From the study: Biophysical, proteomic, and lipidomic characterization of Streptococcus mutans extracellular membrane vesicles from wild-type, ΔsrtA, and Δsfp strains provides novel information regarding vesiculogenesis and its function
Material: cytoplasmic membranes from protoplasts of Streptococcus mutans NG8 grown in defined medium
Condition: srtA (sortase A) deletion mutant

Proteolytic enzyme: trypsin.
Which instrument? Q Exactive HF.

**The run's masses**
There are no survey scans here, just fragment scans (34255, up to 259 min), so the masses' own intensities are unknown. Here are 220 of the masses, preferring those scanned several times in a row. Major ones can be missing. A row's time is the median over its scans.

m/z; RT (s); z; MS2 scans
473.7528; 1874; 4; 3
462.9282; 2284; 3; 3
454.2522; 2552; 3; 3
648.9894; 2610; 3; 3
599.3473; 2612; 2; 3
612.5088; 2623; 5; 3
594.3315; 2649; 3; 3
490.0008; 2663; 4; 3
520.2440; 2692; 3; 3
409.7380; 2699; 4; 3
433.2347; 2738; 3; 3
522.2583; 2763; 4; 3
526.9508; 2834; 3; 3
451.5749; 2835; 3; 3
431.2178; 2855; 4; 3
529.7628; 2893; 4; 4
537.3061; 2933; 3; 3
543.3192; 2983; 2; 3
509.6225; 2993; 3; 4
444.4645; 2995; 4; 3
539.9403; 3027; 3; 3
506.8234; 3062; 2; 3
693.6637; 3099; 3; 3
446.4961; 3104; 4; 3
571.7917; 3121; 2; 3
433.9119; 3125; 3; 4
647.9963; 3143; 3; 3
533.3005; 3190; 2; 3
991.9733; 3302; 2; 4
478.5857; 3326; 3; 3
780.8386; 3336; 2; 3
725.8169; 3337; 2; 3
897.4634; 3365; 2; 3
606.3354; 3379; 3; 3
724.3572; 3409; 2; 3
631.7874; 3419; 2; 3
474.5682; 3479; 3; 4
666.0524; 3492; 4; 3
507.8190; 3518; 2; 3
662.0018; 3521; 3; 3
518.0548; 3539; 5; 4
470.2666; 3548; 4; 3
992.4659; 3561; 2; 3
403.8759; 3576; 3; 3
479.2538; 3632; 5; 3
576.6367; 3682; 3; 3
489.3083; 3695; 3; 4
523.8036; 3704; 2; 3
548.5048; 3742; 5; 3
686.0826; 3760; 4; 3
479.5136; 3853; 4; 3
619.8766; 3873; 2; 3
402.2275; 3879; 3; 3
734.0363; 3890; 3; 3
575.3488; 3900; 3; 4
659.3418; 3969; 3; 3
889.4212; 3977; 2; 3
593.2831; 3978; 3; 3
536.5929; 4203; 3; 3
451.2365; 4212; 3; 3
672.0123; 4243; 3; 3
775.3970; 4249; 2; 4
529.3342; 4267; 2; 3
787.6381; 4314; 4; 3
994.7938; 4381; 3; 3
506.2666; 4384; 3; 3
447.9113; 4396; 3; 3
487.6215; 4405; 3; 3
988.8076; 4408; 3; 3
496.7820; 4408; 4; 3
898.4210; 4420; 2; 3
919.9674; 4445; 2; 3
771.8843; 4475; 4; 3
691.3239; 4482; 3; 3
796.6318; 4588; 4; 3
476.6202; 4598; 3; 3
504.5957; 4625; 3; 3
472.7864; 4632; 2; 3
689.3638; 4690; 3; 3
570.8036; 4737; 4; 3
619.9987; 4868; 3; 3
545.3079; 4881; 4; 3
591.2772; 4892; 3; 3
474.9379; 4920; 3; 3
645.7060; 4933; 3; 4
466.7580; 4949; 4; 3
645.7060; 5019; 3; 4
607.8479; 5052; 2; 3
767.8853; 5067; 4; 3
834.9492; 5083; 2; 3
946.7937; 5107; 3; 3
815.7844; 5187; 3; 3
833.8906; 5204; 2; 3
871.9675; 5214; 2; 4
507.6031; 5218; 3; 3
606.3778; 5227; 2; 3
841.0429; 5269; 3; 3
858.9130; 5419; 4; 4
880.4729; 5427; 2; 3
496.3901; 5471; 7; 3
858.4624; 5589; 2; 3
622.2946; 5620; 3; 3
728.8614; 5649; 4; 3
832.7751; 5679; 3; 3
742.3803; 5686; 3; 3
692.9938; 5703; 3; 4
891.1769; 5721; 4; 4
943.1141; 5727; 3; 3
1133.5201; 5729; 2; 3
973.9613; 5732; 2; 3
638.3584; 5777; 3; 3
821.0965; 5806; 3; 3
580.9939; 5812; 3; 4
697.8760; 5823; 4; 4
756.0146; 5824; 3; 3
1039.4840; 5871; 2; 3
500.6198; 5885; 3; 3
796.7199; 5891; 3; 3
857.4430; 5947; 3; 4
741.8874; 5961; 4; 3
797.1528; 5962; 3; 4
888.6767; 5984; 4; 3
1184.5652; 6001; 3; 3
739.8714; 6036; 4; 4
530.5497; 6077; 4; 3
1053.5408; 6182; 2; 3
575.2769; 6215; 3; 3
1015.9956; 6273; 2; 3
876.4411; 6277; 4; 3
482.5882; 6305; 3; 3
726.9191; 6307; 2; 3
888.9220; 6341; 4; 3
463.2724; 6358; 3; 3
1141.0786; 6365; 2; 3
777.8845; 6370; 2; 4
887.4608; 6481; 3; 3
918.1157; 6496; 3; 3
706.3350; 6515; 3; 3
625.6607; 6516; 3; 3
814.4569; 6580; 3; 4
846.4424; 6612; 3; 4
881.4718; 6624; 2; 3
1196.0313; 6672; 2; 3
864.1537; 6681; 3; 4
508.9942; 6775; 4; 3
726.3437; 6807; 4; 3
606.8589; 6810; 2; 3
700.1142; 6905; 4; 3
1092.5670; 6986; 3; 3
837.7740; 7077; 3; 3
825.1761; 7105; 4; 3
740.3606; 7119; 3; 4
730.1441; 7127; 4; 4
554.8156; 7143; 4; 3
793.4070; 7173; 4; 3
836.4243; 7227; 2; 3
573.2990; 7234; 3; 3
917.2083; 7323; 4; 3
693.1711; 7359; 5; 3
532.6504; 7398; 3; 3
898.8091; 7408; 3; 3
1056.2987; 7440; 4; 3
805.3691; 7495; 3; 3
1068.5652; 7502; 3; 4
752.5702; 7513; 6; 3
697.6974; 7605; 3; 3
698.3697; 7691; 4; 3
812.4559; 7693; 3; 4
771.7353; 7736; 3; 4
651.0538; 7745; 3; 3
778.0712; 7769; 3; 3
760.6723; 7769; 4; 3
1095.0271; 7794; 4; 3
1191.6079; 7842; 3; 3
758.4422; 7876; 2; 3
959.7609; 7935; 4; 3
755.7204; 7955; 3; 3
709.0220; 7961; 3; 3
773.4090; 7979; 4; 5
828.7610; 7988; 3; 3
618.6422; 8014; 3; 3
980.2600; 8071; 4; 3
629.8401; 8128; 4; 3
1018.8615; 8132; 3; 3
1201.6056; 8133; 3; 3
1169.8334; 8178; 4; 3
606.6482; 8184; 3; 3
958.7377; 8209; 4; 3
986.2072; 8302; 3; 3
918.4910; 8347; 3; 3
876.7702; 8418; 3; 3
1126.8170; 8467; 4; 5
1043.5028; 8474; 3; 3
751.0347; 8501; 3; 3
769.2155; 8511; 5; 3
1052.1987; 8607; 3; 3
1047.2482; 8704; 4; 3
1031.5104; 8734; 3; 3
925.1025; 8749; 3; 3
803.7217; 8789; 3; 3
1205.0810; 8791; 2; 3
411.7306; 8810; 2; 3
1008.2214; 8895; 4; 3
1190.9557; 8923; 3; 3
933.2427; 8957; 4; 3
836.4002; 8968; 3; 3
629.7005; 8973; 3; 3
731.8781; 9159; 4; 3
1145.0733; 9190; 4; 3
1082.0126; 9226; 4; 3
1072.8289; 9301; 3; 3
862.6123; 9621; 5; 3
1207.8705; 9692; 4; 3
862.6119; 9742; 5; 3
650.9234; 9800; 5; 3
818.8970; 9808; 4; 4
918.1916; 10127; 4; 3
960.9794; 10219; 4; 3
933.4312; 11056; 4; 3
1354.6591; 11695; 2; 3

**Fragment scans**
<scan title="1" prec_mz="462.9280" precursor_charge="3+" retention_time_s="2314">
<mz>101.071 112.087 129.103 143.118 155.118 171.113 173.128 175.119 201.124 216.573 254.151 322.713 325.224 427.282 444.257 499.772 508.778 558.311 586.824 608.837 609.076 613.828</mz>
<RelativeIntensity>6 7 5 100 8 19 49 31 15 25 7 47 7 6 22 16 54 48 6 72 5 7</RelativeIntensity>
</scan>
Fragment assignments: 175.119 [y1], 322.713 [y5++], 444.257 [y7++], 508.778 [y8++], 558.311 [y9++], 608.837 [y10++], 171.113 [b2], 427.282 [y3-NH3], 499.772 [y8-H2O++], 254.151 [b3-H2O], 143.118 [a2], 173.128 [TV-CO internal], 201.124 [TV internal], 101.071 [imm(Q)], 112.087 [imm(R-NH3)]
Call: GLTVEQDTVLRR
Assignment confidence: near certain, 99%

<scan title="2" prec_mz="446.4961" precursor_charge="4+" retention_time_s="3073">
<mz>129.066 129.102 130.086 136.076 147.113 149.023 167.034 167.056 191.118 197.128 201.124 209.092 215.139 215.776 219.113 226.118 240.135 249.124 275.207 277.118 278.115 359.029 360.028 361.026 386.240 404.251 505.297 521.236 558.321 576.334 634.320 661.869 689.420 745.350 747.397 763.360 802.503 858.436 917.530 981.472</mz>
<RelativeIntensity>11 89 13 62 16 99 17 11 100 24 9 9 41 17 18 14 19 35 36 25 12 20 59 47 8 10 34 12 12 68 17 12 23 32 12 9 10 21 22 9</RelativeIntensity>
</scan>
Fragment assignments: 147.113 [y1], 275.207 [y2], 404.251 [y3], 505.297 [y4], 576.334 [y5], 689.420 [y6], 802.503 [y7], 917.530 [y8], 661.869 [y11++], 219.113 [b2], 981.472 [b8], 129.102 [y1-H2O], 130.086 [y1-NH3], 386.240 [y3-H2O], 558.321 [y5-H2O], 191.118 [a2], 249.124 [FE-CO internal], 277.118 [FE internal], 278.115 [YN internal], 521.236 [YNKD internal], 136.076 [imm(Y)]
Call: AFEIYNKDLLATEKK
Assignment confidence: near certain, 99%

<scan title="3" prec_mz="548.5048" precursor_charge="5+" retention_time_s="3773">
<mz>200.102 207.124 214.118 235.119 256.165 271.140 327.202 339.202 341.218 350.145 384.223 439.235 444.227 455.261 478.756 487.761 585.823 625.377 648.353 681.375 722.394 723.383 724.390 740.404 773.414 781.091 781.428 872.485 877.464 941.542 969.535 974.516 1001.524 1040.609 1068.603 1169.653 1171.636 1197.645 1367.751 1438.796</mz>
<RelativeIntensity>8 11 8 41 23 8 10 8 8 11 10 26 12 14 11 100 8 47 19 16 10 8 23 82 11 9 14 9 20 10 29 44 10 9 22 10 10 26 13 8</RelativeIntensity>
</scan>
Fragment assignments: 341.218 [y3], 625.377 [y6], 740.404 [y7], 877.464 [y8], 439.235 [y8++], 974.516 [y9], 487.761 [y9++], 585.823 [y11++], 648.353 [y18+++], 681.375 [y19+++], 781.091 [y22+++], 256.165 [b3], 327.202 [b4], 455.261 [b6], 724.390 [b22+++], 723.383 [y7-NH3], 1197.645 [y23-H2O++], 200.102 [AAG internal], 207.124 [PH-CO internal], 214.118 [AAA internal], 235.119 [PH internal], 271.140 [AAAG internal], 350.145 [PHN(deam) internal], 781.428 [y22+++ isotope]
Call: ALAAAGLEVTSIRDVTPVPHN(deam)GARPPK
Assignment confidence: near certain, 99%

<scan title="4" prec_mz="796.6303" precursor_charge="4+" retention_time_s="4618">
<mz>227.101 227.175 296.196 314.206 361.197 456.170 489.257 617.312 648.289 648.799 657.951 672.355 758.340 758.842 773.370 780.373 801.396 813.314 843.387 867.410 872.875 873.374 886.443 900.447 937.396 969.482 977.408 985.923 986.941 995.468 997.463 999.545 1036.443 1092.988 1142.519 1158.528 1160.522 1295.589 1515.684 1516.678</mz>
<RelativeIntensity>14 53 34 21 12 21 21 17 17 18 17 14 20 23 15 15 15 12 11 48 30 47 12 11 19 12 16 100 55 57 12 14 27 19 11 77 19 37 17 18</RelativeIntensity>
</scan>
Fragment assignments: 361.197 [y2], 489.257 [y3], 617.312 [y4], 780.373 [y5], 867.410 [y6], 995.468 [y7], 1158.528 [y8], 1295.589 [y9], 1515.684 [y11], 758.340 [y11++], 872.875 [y14++], 937.396 [y15++], 985.923 [y16++], 1036.443 [y17++], 1092.988 [y18++], 1142.519 [y19++], 227.175 [b2], 314.206 [b3], 977.408 [y16-NH3++], 296.196 [b3-H2O], 227.101 [PE internal], 456.170 [PEGGD internal], 758.842 [y11++ isotope], 873.374 [y14++ isotope], 1516.678 [y11 isotope]
Call: ILSVEN(deam)DKVLTPEGGDGYHYQSYQQWR
Assignment confidence: very likely, 85%
Could also be: anything else, long shot, 15%

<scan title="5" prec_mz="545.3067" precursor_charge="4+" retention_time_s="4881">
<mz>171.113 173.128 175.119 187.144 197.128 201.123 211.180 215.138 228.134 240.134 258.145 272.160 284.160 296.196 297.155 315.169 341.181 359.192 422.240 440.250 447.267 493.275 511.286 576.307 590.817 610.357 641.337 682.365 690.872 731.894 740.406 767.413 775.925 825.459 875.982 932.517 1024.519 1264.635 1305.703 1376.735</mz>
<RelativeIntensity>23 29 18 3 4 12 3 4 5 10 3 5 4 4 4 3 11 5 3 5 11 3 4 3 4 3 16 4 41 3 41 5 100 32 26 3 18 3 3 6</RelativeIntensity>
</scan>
Fragment assignments: 175.119 [y1], 447.267 [y4], 576.307 [y5], 1024.519 [y9], 590.817 [y10++], 641.337 [y11++], 690.872 [y12++], 740.406 [y13++], 775.925 [y14++], 825.459 [y15++], 875.982 [y16++], 932.517 [y17++], 171.113 [b2], 228.134 [b3], 315.169 [b4], 1264.635 [y11-NH3], 682.365 [y12-NH3++], 731.894 [y13-NH3++], 767.413 [y14-NH3++], 297.155 [b4-H2O], 511.286 [b6-H2O], 610.357 [b7-H2O], 173.128 [SL-CO internal], 187.144 [LT-CO internal], 197.128 [LT-H2O internal], 201.123 [SL internal], 215.138 [LT internal], 240.134 [LGS-H2O internal], 258.145 [LGS internal], 272.160 [TVA internal], 359.192 [GSLT internal]
Call: GLGSLTVAVVTRPFGFEGSKR
Assignment confidence: near certain, 99%

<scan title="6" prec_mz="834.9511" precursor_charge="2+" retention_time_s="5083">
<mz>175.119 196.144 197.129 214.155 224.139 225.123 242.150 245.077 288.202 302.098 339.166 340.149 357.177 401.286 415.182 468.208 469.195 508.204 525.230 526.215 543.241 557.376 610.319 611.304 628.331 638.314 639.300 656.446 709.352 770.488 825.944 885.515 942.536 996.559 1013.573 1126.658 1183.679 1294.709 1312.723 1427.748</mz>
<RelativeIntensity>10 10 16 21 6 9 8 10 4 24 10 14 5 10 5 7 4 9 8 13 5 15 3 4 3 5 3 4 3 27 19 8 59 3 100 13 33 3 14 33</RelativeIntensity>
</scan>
Fragment assignments: 175.119 [y1], 288.202 [y2], 401.286 [y3], 557.376 [y5], 656.446 [y6], 770.488 [y7], 885.515 [y8], 942.536 [y9], 1013.573 [y10], 1126.658 [y11], 1183.679 [y12], 1312.723 [y13], 1427.748 [y14], 242.150 [b2], 357.177 [b3], 543.241 [b5], 1294.709 [y13-H2O], 224.139 [b2-H2O], 225.123 [b2-NH3], 339.166 [b3-H2O], 340.149 [b3-NH3], 468.208 [b4-H2O], 469.195 [b4-NH3], 525.230 [b5-H2O], 526.215 [b5-NH3], 638.314 [b6-H2O], 639.300 [b6-NH3], 709.352 [b7-H2O], 214.155 [a2], 825.944 [p-H2O++], 245.077 [DE internal], 302.098 [DEG internal], 415.182 [LDEG internal]
Call: QLDEGIAGDNVGVLLR
Assignment confidence: near certain, 99%

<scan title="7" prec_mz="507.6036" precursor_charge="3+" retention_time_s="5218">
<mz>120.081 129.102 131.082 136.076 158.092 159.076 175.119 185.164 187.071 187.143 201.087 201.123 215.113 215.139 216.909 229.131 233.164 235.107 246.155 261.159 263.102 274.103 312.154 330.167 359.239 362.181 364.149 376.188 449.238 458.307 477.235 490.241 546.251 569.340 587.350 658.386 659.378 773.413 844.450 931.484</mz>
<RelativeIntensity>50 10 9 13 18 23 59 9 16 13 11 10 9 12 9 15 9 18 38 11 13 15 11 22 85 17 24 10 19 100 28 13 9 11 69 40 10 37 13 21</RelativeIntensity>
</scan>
Fragment assignments: 175.119 [y1], 246.155 [y2], 359.239 [y3], 458.307 [y4], 587.350 [y5], 658.386 [y6], 773.413 [y7], 844.450 [y8], 931.484 [y9], 215.139 [b2], 330.167 [b3], 477.235 [b4], 158.092 [y1-NH3], 229.131 [y2-NH3], 569.340 [y5-H2O], 312.154 [b3-H2O], 187.143 [a2], 449.238 [a4], 131.082 [SA-CO internal], 159.076 [SA internal], 187.071 [AD internal], 201.087 [AE internal], 201.123 [LS internal], 233.164 [FL-CO internal], 235.107 [DF-CO internal], 261.159 [FL internal], 263.102 [DF internal], 274.103 [SAD internal], 364.149 [TDF internal], 376.188 [DFL internal], 120.081 [imm(F)]
Call: ITDFLSADAEVIAR
Assignment confidence: near certain, 99%

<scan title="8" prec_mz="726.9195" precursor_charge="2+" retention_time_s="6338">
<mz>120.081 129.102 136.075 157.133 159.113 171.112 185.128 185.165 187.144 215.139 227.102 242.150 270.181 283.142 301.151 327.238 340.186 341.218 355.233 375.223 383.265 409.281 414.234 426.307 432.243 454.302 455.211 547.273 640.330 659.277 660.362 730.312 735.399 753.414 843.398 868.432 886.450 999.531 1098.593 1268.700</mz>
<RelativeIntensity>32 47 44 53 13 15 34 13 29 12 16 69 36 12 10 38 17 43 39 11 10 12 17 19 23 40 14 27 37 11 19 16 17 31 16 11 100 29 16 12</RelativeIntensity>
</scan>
Fragment assignments: 999.531 [y10], 242.150 [b2], 341.218 [b3], 454.302 [b4], 129.102 [y1-H2O], 426.307 [a4], 120.081 [imm(F)]
Call: QLVIVHGGGFAINK
Assignment confidence: toss-up, 60%
Could also be: anything else, toss-up, 40%

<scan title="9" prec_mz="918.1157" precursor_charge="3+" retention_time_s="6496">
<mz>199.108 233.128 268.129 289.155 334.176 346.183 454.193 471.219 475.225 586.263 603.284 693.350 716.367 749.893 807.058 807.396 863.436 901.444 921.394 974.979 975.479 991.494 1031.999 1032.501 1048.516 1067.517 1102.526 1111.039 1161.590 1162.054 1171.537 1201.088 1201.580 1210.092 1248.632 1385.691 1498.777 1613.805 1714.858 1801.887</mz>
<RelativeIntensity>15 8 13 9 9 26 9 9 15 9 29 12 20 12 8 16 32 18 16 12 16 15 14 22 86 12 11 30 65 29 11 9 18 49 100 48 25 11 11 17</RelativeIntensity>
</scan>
Fragment assignments: 346.183 [y3], 475.225 [y4], 603.284 [y5], 716.367 [y6], 863.436 [y7], 991.494 [y8], 1048.516 [y9], 1161.590 [y10], 1248.632 [y11], 1385.691 [y12], 693.350 [y12++], 1498.777 [y13], 749.893 [y13++], 1613.805 [y14], 1714.858 [y15], 1801.887 [y16], 901.444 [y16++], 974.979 [y17++], 1031.999 [y18++], 1067.517 [y19++], 1111.039 [y20++], 1210.092 [y22++], 807.058 [y22+++], 334.176 [b3], 586.263 [y5-NH3], 1102.526 [y20-NH3++], 1201.088 [y22-H2O++], 1201.580 [y22-NH3++], 199.108 [PT internal], 471.219 [PTSAN internal], 807.396 [y22+++ isotope], 975.479 [y17++ isotope], 1032.501 [y18++ isotope]
Call: GIYPTSANFSTDLHSLGQFIQEGNR
Assignment confidence: near certain, 99%

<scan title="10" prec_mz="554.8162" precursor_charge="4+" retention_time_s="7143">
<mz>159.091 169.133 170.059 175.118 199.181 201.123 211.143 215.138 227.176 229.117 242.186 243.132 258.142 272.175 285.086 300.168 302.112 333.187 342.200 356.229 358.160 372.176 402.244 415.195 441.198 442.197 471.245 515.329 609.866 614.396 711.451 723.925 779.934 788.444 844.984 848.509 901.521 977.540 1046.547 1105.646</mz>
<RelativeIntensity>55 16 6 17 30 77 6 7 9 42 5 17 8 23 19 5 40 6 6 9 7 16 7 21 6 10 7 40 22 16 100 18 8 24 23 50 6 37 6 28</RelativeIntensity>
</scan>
Fragment assignments: 175.118 [y1], 402.244 [y3], 515.329 [y4], 614.396 [y5], 711.451 [y6], 356.229 [y6++], 848.509 [y7], 977.540 [y8], 1105.646 [y9], 609.866 [y10++], 723.925 [y12++], 788.444 [y13++], 844.984 [y14++], 901.521 [y15++], 300.168 [b2], 415.195 [b3], 779.934 [y13-NH3++], 272.175 [a2], 199.181 [IL-CO internal], 201.123 [DI-CO internal], 215.138 [LE-CO internal], 227.176 [IL internal], 229.117 [DI internal], 242.186 [IK internal], 243.132 [LE internal], 258.142 [KE internal], 302.112 [WD internal], 342.200 [DIL internal], 358.160 [EEV internal], 372.176 [LEE internal], 471.245 [DILE internal], 159.091 [imm(W)]
Call: IWDILEEVIKEHPVLLNR
Assignment confidence: near certain, 99%

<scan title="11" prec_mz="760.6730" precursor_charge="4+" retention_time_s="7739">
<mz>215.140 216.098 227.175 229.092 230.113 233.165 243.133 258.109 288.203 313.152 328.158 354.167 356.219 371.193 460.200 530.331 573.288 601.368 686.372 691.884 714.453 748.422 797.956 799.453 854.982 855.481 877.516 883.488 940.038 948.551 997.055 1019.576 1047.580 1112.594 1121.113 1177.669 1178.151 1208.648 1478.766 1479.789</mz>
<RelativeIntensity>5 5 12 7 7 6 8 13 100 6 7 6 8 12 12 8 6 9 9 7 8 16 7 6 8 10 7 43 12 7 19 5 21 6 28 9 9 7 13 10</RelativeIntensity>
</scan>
Fragment assignments: 288.203 [y2], 691.884 [y11++], 748.422 [y12++], 797.956 [y13++], 854.982 [y14++], 883.488 [y15++], 940.038 [y16++], 997.055 [y17++], 1121.113 [y19++], 1177.669 [y20++], 460.200 [b4], 573.288 [b5], 686.372 [b6], 799.453 [b7], 1047.580 [b9], 1112.594 [y19-NH3++], 313.152 [b3-H2O], 1019.576 [a9], 215.140 [EL-CO internal], 216.098 [TN internal], 227.175 [LL internal], 230.113 [TQ internal], 243.133 [EL internal], 258.109 [QE internal], 356.219 [ELL internal], 371.193 [QEL internal], 855.481 [y14++ isotope]
Call: TTQELLIFTNLGNVIYRPIHELADIR
Assignment confidence: very likely, 90%
Another precursor seems to contribute: NNVASVTFADNEAAYLAGIAAAK, 3+, precursor 761.05. Ions: 229.092 [b2], 530.331 [y6], 601.368 [y7], 714.453 [y8], 877.516 [y9], 948.551 [y10]

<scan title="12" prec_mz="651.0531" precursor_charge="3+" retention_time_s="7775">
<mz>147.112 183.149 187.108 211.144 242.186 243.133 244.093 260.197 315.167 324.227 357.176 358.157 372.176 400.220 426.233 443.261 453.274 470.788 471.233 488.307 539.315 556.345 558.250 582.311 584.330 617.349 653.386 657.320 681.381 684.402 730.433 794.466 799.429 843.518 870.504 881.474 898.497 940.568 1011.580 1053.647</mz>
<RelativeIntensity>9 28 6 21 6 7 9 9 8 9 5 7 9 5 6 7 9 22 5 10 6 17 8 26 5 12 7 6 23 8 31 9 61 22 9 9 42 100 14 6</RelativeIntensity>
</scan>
Fragment assignments: 147.112 [y1], 260.197 [y2], 488.307 [y4], 617.349 [y5], 730.433 [y6], 843.518 [y7], 940.568 [y8], 470.788 [y8++], 1053.647 [y9], 242.186 [b2], 443.261 [b4], 556.345 [b5], 684.402 [b6], 799.429 [b7], 400.220 [b7++], 898.497 [b8], 1011.580 [b9], 426.233 [b4-NH3], 539.315 [b5-NH3], 881.474 [b8-NH3], 870.504 [a8], 183.149 [LP-CO internal], 211.144 [LP internal], 243.133 [LE internal], 244.093 [QD internal], 315.167 [ISN internal], 324.227 [LPL internal], 357.176 [IQD internal], 358.157 [EEV internal], 372.176 [LEE internal], 582.311 [PLLEE internal], 681.381 [PLLEEV internal]
Call: KISNIQDVLPLLEEVLK
Assignment confidence: near certain, 99%

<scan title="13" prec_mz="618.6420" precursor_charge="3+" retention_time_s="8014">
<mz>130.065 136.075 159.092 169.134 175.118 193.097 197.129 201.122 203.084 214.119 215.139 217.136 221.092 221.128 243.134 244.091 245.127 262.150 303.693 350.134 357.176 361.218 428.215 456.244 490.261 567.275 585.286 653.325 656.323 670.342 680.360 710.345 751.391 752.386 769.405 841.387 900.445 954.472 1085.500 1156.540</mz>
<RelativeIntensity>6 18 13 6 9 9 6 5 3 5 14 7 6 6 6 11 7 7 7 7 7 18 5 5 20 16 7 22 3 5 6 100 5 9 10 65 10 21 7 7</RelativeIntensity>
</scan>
Fragment assignments: 175.118 [y1], 262.150 [y2], 361.218 [y3], 490.261 [y4], 653.325 [y5], 710.345 [y6], 841.387 [y7], 954.472 [y8], 1085.500 [y9], 1156.540 [y10], 243.134 [b2], 456.244 [b4], 585.286 [b5], 769.405 [b7], 900.445 [b8], 245.127 [y2-NH3], 567.275 [b5-H2O], 680.360 [b6-H2O], 751.391 [b7-H2O], 752.386 [b7-NH3], 215.139 [a2], 193.097 [GY-CO internal], 203.084 [AM internal], 214.119 [VN internal], 221.092 [GY internal], 244.091 [NE internal], 350.134 [GYE internal], 357.176 [NEI internal], 428.215 [NEIA internal], 136.075 [imm(Y)]
Call: ELVNEIAMLMGYEVSR
Assignment confidence: near certain, 99%

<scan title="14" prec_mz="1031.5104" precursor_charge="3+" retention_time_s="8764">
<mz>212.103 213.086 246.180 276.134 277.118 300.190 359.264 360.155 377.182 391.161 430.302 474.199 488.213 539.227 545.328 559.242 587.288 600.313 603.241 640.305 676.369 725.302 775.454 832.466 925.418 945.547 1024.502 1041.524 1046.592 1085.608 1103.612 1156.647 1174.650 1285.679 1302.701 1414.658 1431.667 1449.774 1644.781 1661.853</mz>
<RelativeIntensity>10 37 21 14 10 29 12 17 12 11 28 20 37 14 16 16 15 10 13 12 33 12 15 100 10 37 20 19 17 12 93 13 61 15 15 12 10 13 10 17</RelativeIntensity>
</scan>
Fragment assignments: 246.180 [y2], 359.264 [y3], 430.302 [y4], 545.328 [y5], 676.369 [y6], 832.466 [y8], 945.547 [y9], 1046.592 [y10], 1103.612 [y11], 1174.650 [y12], 1302.701 [y13], 1449.774 [y14], 1661.853 [y16], 300.190 [b3], 600.313 [b5], 1041.524 [b10], 1431.667 [b13], 1085.608 [y11-H2O], 1156.647 [y12-H2O], 1285.679 [y13-NH3], 640.305 [b6-NH3], 925.418 [b9-NH3], 1024.502 [b10-NH3], 1414.658 [b13-NH3], 212.103 [NP internal], 213.086 [PD internal], 276.134 [FQ internal], 277.118 [FE internal], 360.155 [PDF internal], 391.161 [FEN internal], 474.199 [NPDF internal], 488.213 [FENP internal]
Call: TVVWNGPMGVFENPDFQAGTIGVMDAIVK
Assignment confidence: near certain, 99%

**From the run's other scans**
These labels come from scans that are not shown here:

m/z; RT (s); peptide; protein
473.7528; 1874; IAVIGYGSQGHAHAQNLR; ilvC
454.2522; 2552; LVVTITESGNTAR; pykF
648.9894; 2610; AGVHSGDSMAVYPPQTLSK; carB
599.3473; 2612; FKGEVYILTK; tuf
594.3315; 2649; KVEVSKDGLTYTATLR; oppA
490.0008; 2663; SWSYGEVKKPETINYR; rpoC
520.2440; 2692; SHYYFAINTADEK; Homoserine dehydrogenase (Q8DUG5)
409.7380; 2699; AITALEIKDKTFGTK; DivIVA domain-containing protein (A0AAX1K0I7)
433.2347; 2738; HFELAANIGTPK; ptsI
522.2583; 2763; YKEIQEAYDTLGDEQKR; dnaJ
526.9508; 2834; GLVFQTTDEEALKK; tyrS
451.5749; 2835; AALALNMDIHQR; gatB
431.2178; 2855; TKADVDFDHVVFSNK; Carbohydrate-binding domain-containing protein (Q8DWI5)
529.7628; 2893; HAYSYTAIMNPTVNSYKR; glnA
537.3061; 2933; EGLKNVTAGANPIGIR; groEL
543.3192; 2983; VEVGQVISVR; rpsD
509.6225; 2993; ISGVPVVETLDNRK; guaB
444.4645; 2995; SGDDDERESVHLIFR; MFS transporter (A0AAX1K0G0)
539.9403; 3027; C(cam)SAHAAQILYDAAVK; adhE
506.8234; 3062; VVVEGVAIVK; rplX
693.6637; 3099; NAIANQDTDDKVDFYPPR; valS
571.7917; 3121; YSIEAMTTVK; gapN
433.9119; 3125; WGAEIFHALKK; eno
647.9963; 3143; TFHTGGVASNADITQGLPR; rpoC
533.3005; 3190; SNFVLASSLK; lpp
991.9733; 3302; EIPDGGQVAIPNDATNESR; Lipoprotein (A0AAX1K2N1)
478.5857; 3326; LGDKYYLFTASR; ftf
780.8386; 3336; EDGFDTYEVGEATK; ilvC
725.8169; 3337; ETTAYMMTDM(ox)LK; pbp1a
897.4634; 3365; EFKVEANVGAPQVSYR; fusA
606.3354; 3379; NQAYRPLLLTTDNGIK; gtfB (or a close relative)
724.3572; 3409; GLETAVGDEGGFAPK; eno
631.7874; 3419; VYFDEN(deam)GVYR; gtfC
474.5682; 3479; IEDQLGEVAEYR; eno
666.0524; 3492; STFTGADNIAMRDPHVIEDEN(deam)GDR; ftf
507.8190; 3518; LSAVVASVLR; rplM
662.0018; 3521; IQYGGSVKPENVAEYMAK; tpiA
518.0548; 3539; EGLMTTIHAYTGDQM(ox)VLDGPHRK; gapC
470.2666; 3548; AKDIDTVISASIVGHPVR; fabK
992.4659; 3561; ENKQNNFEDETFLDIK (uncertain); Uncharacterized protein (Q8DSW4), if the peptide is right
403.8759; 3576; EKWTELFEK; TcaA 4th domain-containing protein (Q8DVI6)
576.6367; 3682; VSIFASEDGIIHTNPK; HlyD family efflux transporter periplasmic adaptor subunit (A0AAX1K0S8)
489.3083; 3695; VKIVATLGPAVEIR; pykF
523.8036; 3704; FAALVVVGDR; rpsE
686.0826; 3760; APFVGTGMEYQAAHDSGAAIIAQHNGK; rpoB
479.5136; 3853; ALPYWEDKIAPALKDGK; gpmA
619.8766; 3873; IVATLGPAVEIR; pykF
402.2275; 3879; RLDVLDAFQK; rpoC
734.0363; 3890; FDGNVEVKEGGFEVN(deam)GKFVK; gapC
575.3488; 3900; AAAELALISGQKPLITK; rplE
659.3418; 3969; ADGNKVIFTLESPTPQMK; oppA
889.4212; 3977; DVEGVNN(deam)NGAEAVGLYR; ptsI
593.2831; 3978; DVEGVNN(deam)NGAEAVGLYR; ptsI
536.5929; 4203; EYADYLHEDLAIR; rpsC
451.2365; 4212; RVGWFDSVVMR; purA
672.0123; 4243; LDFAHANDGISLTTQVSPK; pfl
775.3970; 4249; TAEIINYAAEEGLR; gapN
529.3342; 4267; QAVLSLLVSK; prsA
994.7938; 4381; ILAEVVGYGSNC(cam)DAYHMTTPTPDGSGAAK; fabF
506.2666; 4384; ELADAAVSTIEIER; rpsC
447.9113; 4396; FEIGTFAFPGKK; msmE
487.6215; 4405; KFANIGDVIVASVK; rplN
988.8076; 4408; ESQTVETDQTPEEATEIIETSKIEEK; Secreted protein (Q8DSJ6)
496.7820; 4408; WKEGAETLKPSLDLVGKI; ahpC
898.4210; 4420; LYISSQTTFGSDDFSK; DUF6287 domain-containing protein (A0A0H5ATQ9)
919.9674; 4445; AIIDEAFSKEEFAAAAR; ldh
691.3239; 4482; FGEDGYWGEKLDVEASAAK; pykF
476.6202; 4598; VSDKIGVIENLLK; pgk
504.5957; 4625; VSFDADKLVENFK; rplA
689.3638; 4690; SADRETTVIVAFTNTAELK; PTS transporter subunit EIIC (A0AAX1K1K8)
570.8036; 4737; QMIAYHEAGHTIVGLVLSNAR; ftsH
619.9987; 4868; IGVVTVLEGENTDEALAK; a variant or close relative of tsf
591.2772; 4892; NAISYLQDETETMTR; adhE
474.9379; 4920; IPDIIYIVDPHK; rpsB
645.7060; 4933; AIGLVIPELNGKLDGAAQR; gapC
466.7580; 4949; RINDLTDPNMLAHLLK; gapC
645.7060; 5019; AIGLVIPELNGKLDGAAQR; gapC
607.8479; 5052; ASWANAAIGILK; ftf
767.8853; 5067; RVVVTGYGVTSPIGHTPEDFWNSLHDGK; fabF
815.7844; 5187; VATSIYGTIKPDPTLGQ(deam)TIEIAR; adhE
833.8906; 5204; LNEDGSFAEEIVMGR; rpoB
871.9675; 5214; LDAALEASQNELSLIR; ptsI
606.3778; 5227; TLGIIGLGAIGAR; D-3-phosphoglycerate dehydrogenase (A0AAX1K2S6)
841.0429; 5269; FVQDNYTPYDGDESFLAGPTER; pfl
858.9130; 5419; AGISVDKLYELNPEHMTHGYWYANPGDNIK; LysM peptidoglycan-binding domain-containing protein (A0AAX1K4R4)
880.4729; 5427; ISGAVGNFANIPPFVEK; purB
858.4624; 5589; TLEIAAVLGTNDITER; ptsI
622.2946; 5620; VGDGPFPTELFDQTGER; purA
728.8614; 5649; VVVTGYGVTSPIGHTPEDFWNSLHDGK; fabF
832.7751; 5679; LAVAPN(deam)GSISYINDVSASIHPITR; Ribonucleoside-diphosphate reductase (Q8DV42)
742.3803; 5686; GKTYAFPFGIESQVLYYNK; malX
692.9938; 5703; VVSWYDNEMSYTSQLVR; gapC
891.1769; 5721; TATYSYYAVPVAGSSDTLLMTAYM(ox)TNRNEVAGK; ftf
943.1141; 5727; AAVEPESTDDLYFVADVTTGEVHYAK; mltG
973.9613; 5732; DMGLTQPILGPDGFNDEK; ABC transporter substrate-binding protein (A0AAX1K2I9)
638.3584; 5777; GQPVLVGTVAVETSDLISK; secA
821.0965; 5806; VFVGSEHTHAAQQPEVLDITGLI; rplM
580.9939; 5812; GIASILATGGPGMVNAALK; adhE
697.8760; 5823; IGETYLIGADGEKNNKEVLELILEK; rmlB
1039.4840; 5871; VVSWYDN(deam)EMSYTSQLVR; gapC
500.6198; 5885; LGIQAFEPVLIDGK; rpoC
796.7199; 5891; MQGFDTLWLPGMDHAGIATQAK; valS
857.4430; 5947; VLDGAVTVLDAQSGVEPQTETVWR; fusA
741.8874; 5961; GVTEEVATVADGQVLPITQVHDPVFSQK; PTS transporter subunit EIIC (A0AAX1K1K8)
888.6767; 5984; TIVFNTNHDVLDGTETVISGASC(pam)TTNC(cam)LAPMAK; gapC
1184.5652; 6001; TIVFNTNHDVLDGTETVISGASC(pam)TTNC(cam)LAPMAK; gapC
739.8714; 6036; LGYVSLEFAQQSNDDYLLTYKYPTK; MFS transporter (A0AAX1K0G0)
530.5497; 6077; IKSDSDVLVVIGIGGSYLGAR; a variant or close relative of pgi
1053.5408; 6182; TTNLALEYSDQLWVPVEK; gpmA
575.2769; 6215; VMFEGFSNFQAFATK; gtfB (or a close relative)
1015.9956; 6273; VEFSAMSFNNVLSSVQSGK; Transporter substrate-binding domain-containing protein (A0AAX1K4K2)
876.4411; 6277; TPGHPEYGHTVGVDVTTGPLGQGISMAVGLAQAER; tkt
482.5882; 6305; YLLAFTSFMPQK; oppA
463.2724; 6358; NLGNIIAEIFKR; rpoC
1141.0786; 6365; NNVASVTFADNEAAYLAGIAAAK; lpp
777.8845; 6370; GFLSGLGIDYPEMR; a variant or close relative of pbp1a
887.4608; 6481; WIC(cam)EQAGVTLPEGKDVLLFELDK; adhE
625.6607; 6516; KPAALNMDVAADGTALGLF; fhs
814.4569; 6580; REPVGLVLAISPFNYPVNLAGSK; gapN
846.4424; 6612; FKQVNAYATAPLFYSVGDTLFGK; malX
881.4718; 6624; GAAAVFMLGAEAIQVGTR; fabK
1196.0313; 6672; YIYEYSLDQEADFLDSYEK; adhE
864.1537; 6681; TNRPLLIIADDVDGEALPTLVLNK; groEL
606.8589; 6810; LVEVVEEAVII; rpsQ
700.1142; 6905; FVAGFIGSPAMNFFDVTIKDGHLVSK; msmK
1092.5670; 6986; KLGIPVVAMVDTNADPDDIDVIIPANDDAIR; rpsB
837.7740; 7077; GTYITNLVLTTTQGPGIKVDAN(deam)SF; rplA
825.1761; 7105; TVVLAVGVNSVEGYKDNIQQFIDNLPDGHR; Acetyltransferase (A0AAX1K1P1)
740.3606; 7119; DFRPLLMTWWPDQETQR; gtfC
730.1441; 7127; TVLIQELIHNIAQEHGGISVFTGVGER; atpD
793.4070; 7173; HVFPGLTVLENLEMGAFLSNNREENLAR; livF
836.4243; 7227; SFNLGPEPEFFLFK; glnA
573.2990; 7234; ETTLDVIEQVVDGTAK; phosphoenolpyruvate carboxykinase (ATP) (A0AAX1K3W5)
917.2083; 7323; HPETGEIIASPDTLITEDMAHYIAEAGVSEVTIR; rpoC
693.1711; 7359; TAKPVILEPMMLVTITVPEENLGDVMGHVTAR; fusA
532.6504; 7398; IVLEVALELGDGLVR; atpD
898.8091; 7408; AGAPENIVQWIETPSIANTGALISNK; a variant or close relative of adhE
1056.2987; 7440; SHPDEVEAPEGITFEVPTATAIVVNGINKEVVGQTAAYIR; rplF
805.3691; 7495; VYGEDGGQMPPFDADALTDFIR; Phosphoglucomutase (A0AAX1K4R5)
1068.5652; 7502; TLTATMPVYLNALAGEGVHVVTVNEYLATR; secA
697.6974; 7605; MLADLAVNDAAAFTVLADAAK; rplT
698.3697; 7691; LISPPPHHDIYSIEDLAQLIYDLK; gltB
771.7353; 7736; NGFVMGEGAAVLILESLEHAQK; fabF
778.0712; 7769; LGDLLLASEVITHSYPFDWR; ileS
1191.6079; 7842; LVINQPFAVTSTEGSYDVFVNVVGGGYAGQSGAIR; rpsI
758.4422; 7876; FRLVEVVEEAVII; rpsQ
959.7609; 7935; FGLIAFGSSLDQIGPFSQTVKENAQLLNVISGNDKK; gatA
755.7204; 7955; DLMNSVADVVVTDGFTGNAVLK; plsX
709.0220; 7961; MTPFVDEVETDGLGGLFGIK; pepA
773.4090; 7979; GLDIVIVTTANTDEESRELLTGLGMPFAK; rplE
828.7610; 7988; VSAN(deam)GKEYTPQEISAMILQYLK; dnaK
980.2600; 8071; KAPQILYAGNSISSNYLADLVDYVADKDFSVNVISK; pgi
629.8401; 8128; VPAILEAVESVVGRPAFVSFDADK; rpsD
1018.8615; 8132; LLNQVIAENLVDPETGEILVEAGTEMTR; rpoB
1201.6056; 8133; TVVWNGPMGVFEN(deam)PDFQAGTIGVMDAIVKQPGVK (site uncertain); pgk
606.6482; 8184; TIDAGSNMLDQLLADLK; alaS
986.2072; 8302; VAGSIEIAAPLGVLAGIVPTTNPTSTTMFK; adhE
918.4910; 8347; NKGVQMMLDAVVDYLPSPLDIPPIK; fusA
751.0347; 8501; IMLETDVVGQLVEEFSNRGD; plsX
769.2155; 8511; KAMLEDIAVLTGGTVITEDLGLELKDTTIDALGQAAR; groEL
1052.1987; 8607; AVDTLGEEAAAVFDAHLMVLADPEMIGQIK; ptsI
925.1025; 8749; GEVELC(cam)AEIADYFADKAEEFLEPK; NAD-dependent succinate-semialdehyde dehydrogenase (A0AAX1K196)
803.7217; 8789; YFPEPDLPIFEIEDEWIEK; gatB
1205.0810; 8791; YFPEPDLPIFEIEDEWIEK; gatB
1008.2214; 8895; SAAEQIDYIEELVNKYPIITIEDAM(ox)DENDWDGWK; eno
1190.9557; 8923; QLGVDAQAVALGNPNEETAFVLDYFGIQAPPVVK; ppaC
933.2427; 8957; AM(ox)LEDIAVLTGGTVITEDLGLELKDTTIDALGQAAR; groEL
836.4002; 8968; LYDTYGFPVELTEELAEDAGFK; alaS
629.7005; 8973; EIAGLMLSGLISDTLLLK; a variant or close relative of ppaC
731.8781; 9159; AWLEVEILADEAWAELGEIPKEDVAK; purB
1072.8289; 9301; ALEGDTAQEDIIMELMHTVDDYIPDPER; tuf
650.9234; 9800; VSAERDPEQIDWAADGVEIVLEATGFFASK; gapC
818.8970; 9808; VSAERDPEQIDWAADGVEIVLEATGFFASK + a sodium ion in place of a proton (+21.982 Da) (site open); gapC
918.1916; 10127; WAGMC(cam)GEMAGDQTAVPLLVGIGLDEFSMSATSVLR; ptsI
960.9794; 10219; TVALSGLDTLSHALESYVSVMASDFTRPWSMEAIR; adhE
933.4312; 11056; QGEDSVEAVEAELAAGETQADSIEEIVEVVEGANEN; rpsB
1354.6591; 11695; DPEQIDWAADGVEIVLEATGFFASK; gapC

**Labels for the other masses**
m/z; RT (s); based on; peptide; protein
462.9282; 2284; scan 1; GLTVEQDTVLRR; rplJ
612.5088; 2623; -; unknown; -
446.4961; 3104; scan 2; AFEIYNKDLLATEKK; gtfB (or a close relative)
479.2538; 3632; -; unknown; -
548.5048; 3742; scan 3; ALAAAGLEVTSIRDVTPVPHN(deam)GARPPK; rpsK
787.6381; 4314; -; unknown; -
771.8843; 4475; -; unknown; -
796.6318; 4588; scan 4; ILSVEN(deam)DKVLTPEGGDGYHYQSYQQWR; ftf
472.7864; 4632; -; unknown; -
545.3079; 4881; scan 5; GLGSLTVAVVTRPFGFEGSKR; ftsZ
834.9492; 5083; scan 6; QLDEGIAGDNVGVLLR; tuf
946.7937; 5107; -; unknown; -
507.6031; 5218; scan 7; ITDFLSADAEVIAR; purA
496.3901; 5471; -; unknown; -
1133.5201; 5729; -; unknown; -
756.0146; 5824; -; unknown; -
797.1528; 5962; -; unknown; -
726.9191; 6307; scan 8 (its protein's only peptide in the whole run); QLVIVHGGGFAINK (uncertain); argB, if the peptide is right (rests on one peptide)
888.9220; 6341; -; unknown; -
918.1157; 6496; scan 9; GIYPTSANFSTDLHSLGQFIQEGNR; pgi
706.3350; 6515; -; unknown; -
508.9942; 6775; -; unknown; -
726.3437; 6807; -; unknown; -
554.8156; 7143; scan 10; IWDILEEVIKEHPVLLNR; rpoC
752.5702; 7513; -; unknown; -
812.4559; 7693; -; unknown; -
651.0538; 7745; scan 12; KISNIQDVLPLLEEVLK; groEL
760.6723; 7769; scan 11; TTQELLIFTNLGNVIYRPIHELADIR; parC
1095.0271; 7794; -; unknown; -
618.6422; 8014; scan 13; ELVNEIAMLMGYEVSR; upp
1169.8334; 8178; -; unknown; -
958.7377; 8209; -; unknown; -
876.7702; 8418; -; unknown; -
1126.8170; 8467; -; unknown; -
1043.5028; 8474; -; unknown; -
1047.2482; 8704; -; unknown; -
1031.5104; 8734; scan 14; TVVWNGPMGVFENPDFQAGTIGVMDAIVK; pgk
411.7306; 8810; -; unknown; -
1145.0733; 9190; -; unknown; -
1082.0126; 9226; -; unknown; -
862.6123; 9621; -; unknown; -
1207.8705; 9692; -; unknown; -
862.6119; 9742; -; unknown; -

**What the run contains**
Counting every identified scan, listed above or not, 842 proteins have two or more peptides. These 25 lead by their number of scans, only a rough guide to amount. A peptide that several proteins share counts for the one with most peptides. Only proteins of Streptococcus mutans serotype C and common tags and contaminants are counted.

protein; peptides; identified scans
Glyceraldehyde-3-phosphate dehydrogenase (gapC, Q8DVV3); 44; 1388
Enolase (eno, Q8DTS9); 37; 825
Aldehyde-alcohol dehydrogenase (adhE, A0AAX1K2M4); 62; 600
Glucosyltransferase-I (gtfB, P08987); 85; 540
BMP family protein (lpp, Q4U3W7); 24; 382
Elongation factor G (fusA, Q8DVV4); 48; 343
Elongation factor Tu (tuf, P72483); 28; 325
Chaperonin GroEL (groEL, Q8CWW6); 44; 310
DNA-directed RNA polymerase subunit beta' (rpoC, Q8DS47); 77; 298
Levansucrase (ftf, P11701); 32; 281
Phosphoenolpyruvate-protein phosphotransferase (ptsI, P45595); 43; 272
Pyruvate kinase (pykF, Q8DTX7); 32; 230
ABC transporter substrate-binding protein (IGS65_000420, A0AAX1K2I9); 24; 228
Formate acetyltransferase (pfl, Q59934); 49; 214
DNA-directed RNA polymerase subunit beta (rpoB, Q8DS46); 57; 204
Phosphoglycerate kinase (pgk, Q8DVV2); 40; 195
Phosphoglucomutase (IGS65_002860, A0AAX1K4R5); 44; 194
Glucose-6-phosphate isomerase (pgi, Q9X670); 33; 169
Glucosyltransferase-SI (gtfC, P13470); 34; 163
Oligopeptide ABC transporter, substrate-binding protein OppA (oppA, Q8DW25); 38; 160
L-lactate dehydrogenase (ldh, P26283); 15; 159
2,3-bisphosphoglycerate-dependent phosphoglycerate mutase (gpmA, P59161); 24; 157
Small ribosomal subunit protein uS2 (rpsB, Q8DS11); 23; 145
Maltose/maltodextrin ABC transporter, sugar-binding protein MalX (malX, Q8DT28); 26; 144
Phenylalanine--tRNA ligase beta subunit (pheT, Q8CWX2); 37; 136